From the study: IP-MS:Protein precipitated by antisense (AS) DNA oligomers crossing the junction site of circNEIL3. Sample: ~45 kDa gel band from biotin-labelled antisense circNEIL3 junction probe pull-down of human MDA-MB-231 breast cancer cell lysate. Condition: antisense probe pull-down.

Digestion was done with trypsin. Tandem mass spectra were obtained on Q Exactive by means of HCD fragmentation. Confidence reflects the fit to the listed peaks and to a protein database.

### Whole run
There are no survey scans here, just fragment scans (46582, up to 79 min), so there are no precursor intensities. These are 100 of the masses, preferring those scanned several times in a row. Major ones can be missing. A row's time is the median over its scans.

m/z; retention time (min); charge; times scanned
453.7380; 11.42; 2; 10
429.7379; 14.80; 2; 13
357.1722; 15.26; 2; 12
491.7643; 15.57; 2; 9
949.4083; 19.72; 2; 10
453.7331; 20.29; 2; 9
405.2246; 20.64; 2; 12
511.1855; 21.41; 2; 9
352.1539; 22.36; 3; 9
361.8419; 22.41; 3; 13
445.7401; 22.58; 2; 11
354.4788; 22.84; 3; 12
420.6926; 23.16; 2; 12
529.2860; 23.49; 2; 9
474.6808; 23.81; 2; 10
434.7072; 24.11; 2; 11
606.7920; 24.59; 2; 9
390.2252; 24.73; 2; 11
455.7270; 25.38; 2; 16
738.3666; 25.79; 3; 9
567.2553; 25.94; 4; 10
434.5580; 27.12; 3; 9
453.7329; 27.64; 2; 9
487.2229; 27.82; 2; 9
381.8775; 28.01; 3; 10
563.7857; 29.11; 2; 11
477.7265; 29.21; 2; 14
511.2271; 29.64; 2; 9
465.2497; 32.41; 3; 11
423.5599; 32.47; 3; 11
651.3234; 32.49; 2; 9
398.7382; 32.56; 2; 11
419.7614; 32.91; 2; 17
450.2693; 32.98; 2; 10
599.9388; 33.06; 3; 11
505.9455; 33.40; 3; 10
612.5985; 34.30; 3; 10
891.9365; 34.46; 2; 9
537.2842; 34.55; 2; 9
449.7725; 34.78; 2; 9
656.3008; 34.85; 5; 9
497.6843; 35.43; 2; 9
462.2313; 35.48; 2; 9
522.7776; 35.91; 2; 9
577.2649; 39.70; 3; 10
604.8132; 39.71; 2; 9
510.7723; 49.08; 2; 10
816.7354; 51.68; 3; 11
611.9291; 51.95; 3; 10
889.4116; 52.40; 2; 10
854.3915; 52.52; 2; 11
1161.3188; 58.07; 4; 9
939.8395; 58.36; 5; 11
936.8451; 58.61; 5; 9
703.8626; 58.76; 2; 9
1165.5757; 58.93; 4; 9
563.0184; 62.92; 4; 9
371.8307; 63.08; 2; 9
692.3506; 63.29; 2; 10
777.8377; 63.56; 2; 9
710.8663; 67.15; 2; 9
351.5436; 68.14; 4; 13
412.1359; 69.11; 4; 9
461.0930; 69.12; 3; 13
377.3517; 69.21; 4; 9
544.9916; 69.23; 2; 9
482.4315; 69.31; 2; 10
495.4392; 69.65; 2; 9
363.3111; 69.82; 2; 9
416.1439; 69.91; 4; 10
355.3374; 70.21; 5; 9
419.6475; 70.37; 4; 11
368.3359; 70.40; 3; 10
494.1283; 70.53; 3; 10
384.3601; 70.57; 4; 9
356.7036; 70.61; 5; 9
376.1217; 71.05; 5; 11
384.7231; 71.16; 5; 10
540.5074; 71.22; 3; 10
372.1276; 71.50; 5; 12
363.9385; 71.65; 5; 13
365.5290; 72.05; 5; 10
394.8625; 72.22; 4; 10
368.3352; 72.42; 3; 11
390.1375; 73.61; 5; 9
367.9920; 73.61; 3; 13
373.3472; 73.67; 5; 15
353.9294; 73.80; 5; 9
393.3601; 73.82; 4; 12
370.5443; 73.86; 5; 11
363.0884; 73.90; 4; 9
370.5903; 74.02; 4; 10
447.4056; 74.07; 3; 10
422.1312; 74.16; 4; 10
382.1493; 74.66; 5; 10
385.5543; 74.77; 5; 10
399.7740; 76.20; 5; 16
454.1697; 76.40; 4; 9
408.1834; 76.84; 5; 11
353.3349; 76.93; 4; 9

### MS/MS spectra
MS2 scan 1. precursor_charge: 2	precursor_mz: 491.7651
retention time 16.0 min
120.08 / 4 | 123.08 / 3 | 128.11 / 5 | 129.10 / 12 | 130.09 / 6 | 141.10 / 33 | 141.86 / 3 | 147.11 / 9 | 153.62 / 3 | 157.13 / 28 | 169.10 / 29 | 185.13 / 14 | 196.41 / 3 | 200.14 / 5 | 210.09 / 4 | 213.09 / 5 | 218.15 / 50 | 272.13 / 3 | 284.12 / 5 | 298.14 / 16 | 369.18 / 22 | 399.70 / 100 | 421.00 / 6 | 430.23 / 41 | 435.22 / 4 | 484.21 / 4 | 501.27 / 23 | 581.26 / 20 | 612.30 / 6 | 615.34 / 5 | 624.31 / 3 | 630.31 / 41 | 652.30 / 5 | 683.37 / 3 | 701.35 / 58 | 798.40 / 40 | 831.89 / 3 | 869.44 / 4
Assignment: IAPAEAPDAK
Probability: 0.99
Source protein: Insulin-like growth factor 2 mRNA-binding protein 3 (IGF2BP3, O00425)
Annotated peaks: 129.10 = y1-H2O | 130.09 = y1-NH3 | 141.10 = internal AP-CO | 147.11 = y1 | 157.13 = a2 | 169.10 = internal AP | 185.13 = b2 | 200.14 = y2-H2O | 213.09 = internal PD | 218.15 = y2 | 272.13 = internal AEA | 284.12 = internal APD | 298.14 = internal PAE | 369.18 = internal APAE | 399.70 = y8(2+) | 430.23 = y4 | 435.22 = y9(2+) | 501.27 = y5 | 581.26 = internal PAEAPD | 612.30 = y6-H2O | 630.31 = y6 | 701.35 = y7 | 798.40 = y8 | 869.44 = y9

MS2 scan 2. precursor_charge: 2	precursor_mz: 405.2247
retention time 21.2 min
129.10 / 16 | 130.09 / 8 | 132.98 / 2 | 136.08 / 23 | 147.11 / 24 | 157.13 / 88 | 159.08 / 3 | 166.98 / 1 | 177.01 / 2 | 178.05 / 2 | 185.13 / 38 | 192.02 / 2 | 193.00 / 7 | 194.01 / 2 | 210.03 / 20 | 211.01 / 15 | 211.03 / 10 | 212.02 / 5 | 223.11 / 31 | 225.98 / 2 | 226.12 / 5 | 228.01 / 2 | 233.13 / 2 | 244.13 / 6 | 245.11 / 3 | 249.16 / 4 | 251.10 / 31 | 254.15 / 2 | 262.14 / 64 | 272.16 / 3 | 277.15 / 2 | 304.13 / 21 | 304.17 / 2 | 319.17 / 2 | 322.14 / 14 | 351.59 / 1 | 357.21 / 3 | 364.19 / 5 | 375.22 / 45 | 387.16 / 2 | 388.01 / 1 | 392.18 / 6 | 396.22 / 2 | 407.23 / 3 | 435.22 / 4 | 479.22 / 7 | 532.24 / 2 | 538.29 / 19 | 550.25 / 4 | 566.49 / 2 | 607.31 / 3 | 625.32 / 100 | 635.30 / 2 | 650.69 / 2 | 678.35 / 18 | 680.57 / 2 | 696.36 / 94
Assignment: LASYLDK
Probability: 0.99
Source protein: Keratin, type I cytoskeletal 10 (KRT10, P13645) (or a close relative), a common contaminant
Annotated peaks: 129.10 = y1-H2O | 130.09 = y1-NH3 | 136.08 = Y immonium | 147.11 = y1 | 157.13 = a2 | 159.08 = internal AS | 185.13 = b2 | 223.11 = internal SY-CO | 244.13 = y2-H2O | 245.11 = y2-NH3 | 249.16 = internal YL-CO | 251.10 = internal SY | 254.15 = b3-H2O | 262.14 = y2 | 272.16 = b3 | 277.15 = internal YL | 304.13 = internal ASY-H2O | 322.14 = internal ASY | 357.21 = y3-H2O | 364.19 = internal SYL | 375.22 = y3 | 392.18 = internal YLD | 396.22 = parent-H2O(2+) | 407.23 = a4 | 435.22 = b4 | 479.22 = internal SYLD | 538.29 = y4 | 607.31 = y5-H2O | 625.32 = y5 | 678.35 = y6-H2O | 696.36 = y6

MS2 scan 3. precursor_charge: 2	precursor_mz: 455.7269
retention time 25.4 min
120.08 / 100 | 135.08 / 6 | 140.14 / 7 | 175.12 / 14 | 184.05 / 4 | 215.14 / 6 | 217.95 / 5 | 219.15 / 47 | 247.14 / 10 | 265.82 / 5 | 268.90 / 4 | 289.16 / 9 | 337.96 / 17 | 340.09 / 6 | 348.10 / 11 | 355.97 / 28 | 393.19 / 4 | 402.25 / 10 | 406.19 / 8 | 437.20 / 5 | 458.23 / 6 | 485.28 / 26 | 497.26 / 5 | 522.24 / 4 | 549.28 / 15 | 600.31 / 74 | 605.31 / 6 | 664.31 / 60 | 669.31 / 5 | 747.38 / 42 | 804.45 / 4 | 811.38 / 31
Assignment: VFDM(ox)LNR
Probability: 0.99
Source protein: Eukaryotic initiation factor 4A-I (EIF4A1, P60842) (or a close relative)
Annotated peaks: 120.08 = F immonium | 175.12 = y1 | 219.15 = a2 | 247.14 = b2 | 289.16 = y2 | 402.25 = y3 | 406.19 = y6(2+) | 485.28 = y4-CH4SO | 549.28 = y4 | 600.31 = y5-CH4SO | 664.31 = y5 | 747.38 = y6-CH4SO | 811.38 = y6

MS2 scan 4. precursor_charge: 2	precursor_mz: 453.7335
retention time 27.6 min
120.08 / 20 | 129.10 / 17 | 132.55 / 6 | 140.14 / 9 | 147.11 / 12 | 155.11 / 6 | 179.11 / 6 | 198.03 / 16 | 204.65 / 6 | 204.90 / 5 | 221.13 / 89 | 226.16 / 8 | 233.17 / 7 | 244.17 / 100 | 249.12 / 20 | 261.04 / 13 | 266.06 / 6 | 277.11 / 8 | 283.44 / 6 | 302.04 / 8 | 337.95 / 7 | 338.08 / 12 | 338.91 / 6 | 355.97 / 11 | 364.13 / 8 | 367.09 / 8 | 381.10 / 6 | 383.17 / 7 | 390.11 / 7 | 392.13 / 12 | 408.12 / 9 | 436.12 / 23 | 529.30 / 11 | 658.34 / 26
Assignment: TFEGIDPK
Probability: 0.98
Source protein: Rab GDP dissociation inhibitor beta (GDI2, P50395)
Annotated peaks: 120.08 = F immonium | 129.10 = y1-H2O | 147.11 = y1 | 221.13 = a2 | 226.16 = y2-H2O | 244.17 = y2 | 249.12 = b2 | 529.30 = y5 | 658.34 = y6

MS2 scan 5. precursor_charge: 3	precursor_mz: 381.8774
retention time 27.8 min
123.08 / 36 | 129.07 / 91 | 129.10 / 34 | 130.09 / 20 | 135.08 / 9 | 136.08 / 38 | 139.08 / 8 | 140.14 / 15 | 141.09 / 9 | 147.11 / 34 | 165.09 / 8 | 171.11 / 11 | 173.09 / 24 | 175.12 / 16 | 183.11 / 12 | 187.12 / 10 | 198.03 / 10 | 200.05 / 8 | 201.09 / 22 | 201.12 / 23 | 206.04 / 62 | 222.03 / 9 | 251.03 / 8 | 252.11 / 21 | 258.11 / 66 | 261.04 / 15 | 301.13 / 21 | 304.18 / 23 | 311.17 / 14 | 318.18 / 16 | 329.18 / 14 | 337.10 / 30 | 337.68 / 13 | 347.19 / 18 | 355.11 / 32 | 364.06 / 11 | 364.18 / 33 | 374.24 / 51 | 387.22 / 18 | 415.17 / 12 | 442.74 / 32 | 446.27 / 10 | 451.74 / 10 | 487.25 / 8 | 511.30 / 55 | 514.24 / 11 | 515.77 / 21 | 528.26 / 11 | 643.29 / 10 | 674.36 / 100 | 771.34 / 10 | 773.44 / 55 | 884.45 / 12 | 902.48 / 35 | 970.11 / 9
Assignment: IGAEVYHNLK
Probability: 0.99
Source protein: Alpha-enolase (ENO1, P06733)
Annotated peaks: 129.10 = y1-H2O | 130.09 = y1-NH3 | 136.08 = Y immonium | 147.11 = y1 | 171.11 = b2 | 258.11 = internal GAE | 337.68 = y5(2+) | 374.24 = y3 | 387.22 = y6(2+) | 415.17 = internal YHN | 442.74 = y7-H2O(2+) | 451.74 = y7(2+) | 511.30 = y4 | 514.24 = internal VYHN | 515.77 = y9(2+) | 674.36 = y5 | 773.44 = y6 | 884.45 = y7-H2O | 902.48 = y7

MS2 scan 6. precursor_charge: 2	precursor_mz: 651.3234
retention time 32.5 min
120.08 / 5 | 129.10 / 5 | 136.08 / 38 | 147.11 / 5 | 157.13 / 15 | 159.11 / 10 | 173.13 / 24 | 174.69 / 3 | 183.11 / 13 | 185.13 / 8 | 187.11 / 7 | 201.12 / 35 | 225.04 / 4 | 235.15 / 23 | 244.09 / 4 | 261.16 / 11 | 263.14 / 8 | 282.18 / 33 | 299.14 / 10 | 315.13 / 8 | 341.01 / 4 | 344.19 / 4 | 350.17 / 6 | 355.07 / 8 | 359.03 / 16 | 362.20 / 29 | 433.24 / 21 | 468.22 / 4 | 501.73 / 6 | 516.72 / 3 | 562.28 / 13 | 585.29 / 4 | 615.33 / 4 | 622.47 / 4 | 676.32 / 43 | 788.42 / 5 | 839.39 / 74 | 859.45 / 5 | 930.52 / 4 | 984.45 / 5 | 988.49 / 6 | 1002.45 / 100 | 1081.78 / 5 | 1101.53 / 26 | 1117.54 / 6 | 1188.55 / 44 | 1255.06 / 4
Assignment: ISVYYNEATGGK
Probability: 0.99
Source protein: Tubulin beta chain (TUBB, P07437)
Annotated peaks: 129.10 = y1-H2O | 136.08 = Y immonium | 147.11 = y1 | 173.13 = a2 | 183.11 = b2-H2O | 187.11 = y2-NH3 | 201.12 = b2 | 235.15 = internal VY-CO | 244.09 = internal NE | 261.16 = y3 | 263.14 = internal VY | 282.18 = b3-H2O | 315.13 = internal NEA | 350.17 = internal SVY | 362.20 = y4 | 433.24 = y5 | 501.73 = y9(2+) | 562.28 = y6 | 676.32 = y7 | 839.39 = y8 | 984.45 = y9-H2O | 1002.45 = y9 | 1101.53 = y10 | 1188.55 = y11

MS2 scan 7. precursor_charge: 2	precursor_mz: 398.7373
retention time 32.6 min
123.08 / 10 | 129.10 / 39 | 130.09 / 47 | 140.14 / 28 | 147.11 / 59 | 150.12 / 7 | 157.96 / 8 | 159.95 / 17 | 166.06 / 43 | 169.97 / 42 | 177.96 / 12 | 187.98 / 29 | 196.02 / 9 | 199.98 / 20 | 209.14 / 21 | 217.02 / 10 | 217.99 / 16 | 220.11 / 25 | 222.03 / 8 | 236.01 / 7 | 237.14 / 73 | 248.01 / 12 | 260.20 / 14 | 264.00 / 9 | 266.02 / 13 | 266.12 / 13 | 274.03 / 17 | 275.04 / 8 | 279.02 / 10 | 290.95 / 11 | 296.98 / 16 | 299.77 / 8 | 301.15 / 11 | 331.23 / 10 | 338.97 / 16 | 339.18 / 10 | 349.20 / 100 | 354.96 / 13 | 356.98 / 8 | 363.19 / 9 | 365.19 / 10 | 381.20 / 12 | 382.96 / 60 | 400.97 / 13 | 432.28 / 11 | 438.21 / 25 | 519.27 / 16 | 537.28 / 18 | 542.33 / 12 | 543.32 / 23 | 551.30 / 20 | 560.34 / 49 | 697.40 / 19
Assignment: VHQTAIK
Probability: 0.99
Source protein: Y-box-binding protein 1 (YBX1, P67809) (or a close relative)
Annotated peaks: 129.10 = y1-H2O | 130.09 = y1-NH3 | 147.11 = y1 | 209.14 = a2 | 237.14 = b2 | 260.20 = y2 | 266.12 = internal HQ | 301.15 = internal QTA | 331.23 = y3 | 349.20 = y6(2+) | 365.19 = b3 | 432.28 = y4 | 438.21 = internal HQTA | 519.27 = b5-H2O | 537.28 = b5 | 542.33 = y5-H2O | 543.32 = y5-NH3 | 560.34 = y5 | 697.40 = y6

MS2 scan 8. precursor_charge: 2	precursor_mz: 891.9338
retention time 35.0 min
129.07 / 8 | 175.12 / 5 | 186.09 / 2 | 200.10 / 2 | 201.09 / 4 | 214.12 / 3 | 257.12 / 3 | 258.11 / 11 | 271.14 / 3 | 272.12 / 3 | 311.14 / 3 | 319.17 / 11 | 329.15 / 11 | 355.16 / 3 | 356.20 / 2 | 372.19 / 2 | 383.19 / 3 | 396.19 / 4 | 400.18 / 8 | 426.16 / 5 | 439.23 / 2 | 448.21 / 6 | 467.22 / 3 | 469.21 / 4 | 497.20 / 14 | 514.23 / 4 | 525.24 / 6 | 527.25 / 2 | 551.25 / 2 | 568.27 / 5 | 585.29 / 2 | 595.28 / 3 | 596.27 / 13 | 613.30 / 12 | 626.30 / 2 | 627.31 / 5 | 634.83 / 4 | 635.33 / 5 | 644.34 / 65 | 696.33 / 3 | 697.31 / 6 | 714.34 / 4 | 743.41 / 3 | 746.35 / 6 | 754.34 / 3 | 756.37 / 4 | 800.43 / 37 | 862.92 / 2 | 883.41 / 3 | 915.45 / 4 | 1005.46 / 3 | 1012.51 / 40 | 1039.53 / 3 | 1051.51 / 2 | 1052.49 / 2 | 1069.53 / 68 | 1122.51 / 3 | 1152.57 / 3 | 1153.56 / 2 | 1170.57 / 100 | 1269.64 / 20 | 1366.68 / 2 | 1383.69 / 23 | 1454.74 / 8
Assignment: GAEAANVTGPDGVPVEGSR
Probability: 0.99
Source protein: Y-box-binding protein 3 (YBX3, P16989)
Annotated peaks: 129.07 = b2 | 175.12 = y1 | 186.09 = internal AN | 201.09 = internal AE | 214.12 = internal NV | 257.12 = internal AAN | 258.11 = b3 | 272.12 = internal AEA | 311.14 = b4-H2O | 319.17 = y3 | 329.15 = b4 | 356.20 = internal AANV | 372.19 = a5 | 383.19 = internal PVEG | 400.18 = b5 | 448.21 = y4 | 497.20 = b6-NH3 | 514.23 = b6 | 595.28 = b7-H2O | 596.27 = b7-NH3 | 613.30 = b7 | 627.31 = y6-NH3 | 635.33 = y13(2+) | 644.34 = y6 | 696.33 = b8-H2O | 697.31 = b8-NH3 | 714.34 = b8 | 743.41 = y7 | 754.34 = b9-NH3 | 800.43 = y8 | 883.41 = parent-NH3(2+) | 915.45 = y9 | 1012.51 = y10 | 1051.51 = y11-H2O | 1052.49 = y11-NH3 | 1069.53 = y11 | 1122.51 = b13-NH3 | 1152.57 = y12-H2O | 1153.56 = y12-NH3 | 1170.57 = y12 | 1269.64 = y13 | 1383.69 = y14 | 1454.74 = y15

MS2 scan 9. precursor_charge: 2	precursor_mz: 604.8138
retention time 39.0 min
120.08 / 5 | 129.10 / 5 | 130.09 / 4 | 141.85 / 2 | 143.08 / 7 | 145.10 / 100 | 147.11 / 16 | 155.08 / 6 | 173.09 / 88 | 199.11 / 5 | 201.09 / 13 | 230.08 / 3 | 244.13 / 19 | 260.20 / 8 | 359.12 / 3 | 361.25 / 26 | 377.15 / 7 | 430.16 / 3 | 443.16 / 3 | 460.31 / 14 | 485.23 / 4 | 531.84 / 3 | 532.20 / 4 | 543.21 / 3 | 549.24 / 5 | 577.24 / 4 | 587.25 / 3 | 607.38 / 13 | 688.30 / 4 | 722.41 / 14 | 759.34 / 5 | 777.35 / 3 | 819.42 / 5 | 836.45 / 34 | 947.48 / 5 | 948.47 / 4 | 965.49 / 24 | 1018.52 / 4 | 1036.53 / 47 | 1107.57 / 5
Assignment: TAAENDFVTLK
Probability: 0.99
Source protein: Keratin, type II cytoskeletal 2 epidermal (KRT2, P35908) (or a close relative), a common contaminant
Annotated peaks: 120.08 = F immonium | 129.10 = y1-H2O | 130.09 = y1-NH3 | 143.08 = internal AA | 145.10 = a2 | 147.11 = y1 | 155.08 = b2-H2O | 173.09 = b2 | 201.09 = internal AE | 230.08 = internal ND | 244.13 = b3 | 260.20 = y2 | 359.12 = internal END | 361.25 = y3 | 377.15 = internal NDF | 430.16 = internal AEND | 460.31 = y4 | 607.38 = y5 | 722.41 = y6 | 819.42 = y7-NH3 | 836.45 = y7 | 947.48 = y8-H2O | 948.47 = y8-NH3 | 965.49 = y8 | 1018.52 = y9-H2O | 1036.53 = y9 | 1107.57 = y10

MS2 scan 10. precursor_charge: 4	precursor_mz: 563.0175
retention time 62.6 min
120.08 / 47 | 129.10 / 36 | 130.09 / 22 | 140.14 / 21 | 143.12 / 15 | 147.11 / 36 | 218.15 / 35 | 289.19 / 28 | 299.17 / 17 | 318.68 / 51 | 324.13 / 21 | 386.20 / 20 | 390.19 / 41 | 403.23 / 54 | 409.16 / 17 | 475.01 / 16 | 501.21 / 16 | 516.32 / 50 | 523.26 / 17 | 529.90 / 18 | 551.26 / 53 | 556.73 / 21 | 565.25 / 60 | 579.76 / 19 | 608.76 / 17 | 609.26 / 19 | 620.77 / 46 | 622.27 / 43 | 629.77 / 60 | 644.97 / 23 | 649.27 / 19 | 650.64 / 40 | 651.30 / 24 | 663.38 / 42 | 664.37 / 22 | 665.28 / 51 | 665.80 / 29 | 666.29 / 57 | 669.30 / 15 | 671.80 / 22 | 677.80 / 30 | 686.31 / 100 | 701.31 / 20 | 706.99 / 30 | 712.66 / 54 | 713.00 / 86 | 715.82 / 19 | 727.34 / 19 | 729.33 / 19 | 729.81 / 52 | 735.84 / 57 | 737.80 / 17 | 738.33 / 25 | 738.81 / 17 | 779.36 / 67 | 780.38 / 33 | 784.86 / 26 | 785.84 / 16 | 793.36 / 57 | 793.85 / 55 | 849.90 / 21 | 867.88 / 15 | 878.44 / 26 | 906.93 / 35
Assignment: LGEHNIDVLEGNEQFINAAK plus a calcium ion in place of two protons (+37.947 Da), site not determined
Probability: 0.90
Source protein: Trypsin (P00761, Sus scrofa), a common contaminant
Annotated peaks: 120.08 = F immonium | 129.10 = y1-H2O | 130.09 = y1-NH3 | 143.12 = a2 | 147.11 = y1 | 218.15 = y2 | 289.19 = y3 | 299.17 = internal INA | 324.13 = internal GEH | 386.20 = y4-NH3 | 390.19 = b7(2+) | 403.23 = y4 | 516.32 = y5 | 551.26 = b5 | 579.76 = b10(2+) | 620.77 = y11-H2O(2+) | 629.77 = y11(2+) | 650.64 = y17(3+) | 663.38 = y6 | 665.28 = b12(2+) | 677.80 = y12-NH3(2+) | 686.31 = y12(2+) | 712.66 = y19(3+) | 713.00 = y19(3+) iso1 | 727.34 = y13-NH3(2+) | 729.81 = b13(2+) | 735.84 = y13(2+) | 779.36 = b7 | 784.86 = y14-NH3(2+) | 793.36 = y14(2+) | 793.85 = b14(2+) | 849.90 = y15(2+) | 878.44 = b8 | 906.93 = y16(2+)

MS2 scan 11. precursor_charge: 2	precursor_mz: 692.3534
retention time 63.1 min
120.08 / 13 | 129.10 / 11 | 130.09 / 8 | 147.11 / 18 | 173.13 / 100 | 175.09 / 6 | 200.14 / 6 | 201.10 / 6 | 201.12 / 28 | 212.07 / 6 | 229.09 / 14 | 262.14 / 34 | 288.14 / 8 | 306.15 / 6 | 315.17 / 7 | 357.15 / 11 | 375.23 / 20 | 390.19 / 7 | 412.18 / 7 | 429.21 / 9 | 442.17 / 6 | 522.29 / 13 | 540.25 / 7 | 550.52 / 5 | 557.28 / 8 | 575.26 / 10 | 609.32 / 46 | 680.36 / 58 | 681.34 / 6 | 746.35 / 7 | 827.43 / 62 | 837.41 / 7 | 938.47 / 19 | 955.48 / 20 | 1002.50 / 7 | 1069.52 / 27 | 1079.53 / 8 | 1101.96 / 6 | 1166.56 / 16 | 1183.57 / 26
Assignment: SLNNQFASFIDK
Probability: 0.99
Source protein: Keratin, type II cytoskeletal 1 (KRT1, P04264) (or a close relative), a common contaminant
Annotated peaks: 120.08 = F immonium | 129.10 = y1-H2O | 130.09 = y1-NH3 | 147.11 = y1 | 173.13 = a2 | 201.12 = b2 | 229.09 = internal NN | 262.14 = y2 | 288.14 = internal FAS-H2O | 306.15 = internal FAS | 315.17 = b3 | 357.15 = internal NNQ | 375.23 = y3 | 412.18 = b4-NH3 | 429.21 = b4 | 522.29 = y4 | 540.25 = b5-NH3 | 557.28 = b5 | 609.32 = y5 | 680.36 = y6 | 827.43 = y7 | 938.47 = y8-NH3 | 955.48 = y8 | 1069.52 = y9 | 1166.56 = y10-NH3 | 1183.57 = y10

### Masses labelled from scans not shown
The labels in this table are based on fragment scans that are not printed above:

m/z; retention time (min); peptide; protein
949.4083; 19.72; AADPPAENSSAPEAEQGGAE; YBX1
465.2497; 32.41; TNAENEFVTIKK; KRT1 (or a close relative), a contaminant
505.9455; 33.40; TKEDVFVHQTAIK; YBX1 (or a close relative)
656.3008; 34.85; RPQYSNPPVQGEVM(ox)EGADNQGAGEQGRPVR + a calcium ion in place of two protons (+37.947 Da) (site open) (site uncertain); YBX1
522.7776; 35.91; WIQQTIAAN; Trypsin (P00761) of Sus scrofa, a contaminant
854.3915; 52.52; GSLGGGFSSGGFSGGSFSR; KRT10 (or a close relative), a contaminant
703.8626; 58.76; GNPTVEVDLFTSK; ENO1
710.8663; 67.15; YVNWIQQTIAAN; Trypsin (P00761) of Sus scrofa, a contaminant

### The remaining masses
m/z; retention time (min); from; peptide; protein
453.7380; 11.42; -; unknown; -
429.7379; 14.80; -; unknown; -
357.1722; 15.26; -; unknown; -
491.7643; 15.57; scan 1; IAPAEAPDAK; IGF2BP3
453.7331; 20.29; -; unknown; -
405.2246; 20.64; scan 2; LASYLDK; KRT10 (or a close relative), a contaminant
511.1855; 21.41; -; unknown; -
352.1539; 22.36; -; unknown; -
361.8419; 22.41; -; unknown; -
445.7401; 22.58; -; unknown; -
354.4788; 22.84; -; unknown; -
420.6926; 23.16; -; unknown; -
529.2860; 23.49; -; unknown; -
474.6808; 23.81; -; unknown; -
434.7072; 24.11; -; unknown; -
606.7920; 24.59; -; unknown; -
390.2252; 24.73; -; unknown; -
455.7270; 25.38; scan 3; VFDM(ox)LNR; EIF4A1 (or a close relative)
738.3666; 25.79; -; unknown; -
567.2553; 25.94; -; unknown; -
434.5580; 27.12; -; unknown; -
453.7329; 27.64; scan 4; TFEGIDPK; GDI2
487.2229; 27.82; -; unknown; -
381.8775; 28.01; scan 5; IGAEVYHNLK; ENO1
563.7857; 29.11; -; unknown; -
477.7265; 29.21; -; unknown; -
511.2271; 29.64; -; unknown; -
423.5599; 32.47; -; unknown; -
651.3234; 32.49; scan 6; ISVYYNEATGGK; TUBB
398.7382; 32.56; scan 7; VHQTAIK; YBX1 (or a close relative)
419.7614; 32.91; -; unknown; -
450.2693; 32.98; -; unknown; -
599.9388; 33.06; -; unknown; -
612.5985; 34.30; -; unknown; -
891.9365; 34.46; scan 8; GAEAANVTGPDGVPVEGSR; YBX3
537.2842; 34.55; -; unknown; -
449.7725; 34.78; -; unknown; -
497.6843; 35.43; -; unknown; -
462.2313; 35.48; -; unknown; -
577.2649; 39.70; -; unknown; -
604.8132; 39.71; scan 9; TAAENDFVTLK; KRT2 (or a close relative), a contaminant
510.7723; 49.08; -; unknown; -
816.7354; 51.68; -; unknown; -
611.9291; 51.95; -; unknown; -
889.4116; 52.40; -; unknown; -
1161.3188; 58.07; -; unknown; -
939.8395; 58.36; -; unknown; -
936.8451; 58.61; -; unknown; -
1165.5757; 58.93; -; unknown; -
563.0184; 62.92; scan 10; LGEHNIDVLEGNEQFINAAK plus a calcium ion in place of two protons (+37.947 Da), site not determined; Trypsin (P00761) of Sus scrofa, a contaminant
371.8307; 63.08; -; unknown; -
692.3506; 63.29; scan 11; SLNNQFASFIDK; KRT1 (or a close relative), a contaminant
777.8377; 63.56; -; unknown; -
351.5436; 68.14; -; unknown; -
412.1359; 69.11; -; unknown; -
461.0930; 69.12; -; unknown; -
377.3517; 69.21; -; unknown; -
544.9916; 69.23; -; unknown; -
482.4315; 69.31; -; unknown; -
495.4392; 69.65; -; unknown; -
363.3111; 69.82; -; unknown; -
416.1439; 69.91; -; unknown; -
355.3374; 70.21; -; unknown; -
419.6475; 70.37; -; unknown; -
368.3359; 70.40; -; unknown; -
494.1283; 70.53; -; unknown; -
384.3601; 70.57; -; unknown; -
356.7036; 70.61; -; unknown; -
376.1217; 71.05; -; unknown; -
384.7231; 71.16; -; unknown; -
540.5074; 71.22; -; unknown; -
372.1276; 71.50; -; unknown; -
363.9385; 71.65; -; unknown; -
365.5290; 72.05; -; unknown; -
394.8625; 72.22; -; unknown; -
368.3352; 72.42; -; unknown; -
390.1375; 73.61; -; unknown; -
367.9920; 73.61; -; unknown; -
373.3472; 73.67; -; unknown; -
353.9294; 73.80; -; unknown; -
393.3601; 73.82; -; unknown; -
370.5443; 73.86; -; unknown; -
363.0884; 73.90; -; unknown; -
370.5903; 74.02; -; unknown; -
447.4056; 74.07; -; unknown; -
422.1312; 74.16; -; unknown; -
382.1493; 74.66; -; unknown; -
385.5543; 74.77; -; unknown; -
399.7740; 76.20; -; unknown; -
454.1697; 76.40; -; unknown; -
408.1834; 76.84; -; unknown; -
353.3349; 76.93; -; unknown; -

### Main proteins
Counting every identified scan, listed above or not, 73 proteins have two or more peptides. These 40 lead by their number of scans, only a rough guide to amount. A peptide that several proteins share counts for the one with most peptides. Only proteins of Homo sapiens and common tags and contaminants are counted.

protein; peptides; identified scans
Y-box-binding protein 1 (YBX1, P67809); 54; 271
Trypsin (P00761, Sus scrofa), a common contaminant; 23; 198
Keratin, type II cytoskeletal 1 (KRT1, P04264), a common contaminant; 38; 89
Keratin, type I cytoskeletal 10 (KRT10, P13645), a common contaminant; 28; 87
Keratin, type II cytoskeletal 2 epidermal (KRT2, P35908), a common contaminant; 24; 61
Y-box-binding protein 3 (YBX3, P16989); 17; 47
Keratin, type I cytoskeletal 9 (KRT9, P35527), a common contaminant; 20; 43
Insulin-like growth factor 2 mRNA-binding protein 3 (IGF2BP3, O00425); 18; 38
Albumin (ALB, P02769, Bos taurus), a common contaminant; 14; 37
Tubulin beta chain (TUBB, P07437); 14; 35
Eukaryotic initiation factor 4A-I (EIF4A1, P60842); 13; 26
Beta-lactoglobulin (LGB, P02754, Bos taurus), a common contaminant; 9; 25
Elongation factor 1-alpha 1 (EEF1A1, P68104) (or a close relative); 11; 24
Alpha-enolase (ENO1, P06733); 14; 22
Elongation factor 1-gamma (EEF1G, P26641); 12; 22
Heterogeneous nuclear ribonucleoprotein K (HNRNPK, P61978); 10; 21
Keratin, type II cytoskeletal 5 (KRT5, P13647), a common contaminant; 12; 20
Keratin, type I cytoskeletal 18 (KRT18, P05783); 13; 19
Actin, cytoplasmic 2 (ACTG1, P63261) (or a close relative); 10; 18
Elongation factor Tu, mitochondrial (TUFM, P49411); 10; 15
Vimentin (VIM, P08670); 10; 15
Keratin, type I cytoskeletal 14 (KRT14, P02533), a common contaminant; 9; 14
ATP-dependent DNA helicase Q1 (RECQL, P46063); 6; 14
RNA-binding motif, single-stranded-interacting protein 2 (RBMS2, Q15434); 6; 13
Alpha-S1-casein (CSN1S1, P02662, Bos taurus), a common contaminant; 5; 13
Heterogeneous nuclear ribonucleoprotein D0 (HNRNPD, Q14103); 6; 12
Keratin, type II cytoskeletal 8 (KRT8, P05787); 7; 11
Activating signal cointegrator 1 complex subunit 1 (ASCC1, Q8N9N2); 5; 11
Heat shock cognate 71 kDa protein (HSPA8, P11142); 7; 10
Heterogeneous nuclear ribonucleoprotein F (HNRNPF, P52597); 4; 10
Isoform 2 of Y-box-binding protein 3 (YBX3, P16989-2); 2; 10
Perilipin-3 (PLIN3, O60664); 5; 9
Sulfide:quinone oxidoreductase, mitochondrial (SQOR, Q9Y6N5); 6; 8
Ubiquitin-ribosomal protein eL40 fusion protein (UBA52, P62987) (or a close relative); 4; 8
Keratin, type II cytoskeletal 6A (KRT6A, P02538) (or a close relative), a common contaminant; 4; 7
Hornerin (HRNR, Q86YZ3), a common contaminant; 3; 7
Alpha-S2-casein (CSN1S2, P02663, Bos taurus), a common contaminant; 3; 7
Trifunctional enzyme subunit beta, mitochondrial (HADHB, P55084); 5; 6
Rab GDP dissociation inhibitor beta (GDI2, P50395); 5; 6
Tubulin alpha-1A chain (TUBA1A, Q71U36) (or a close relative); 5; 6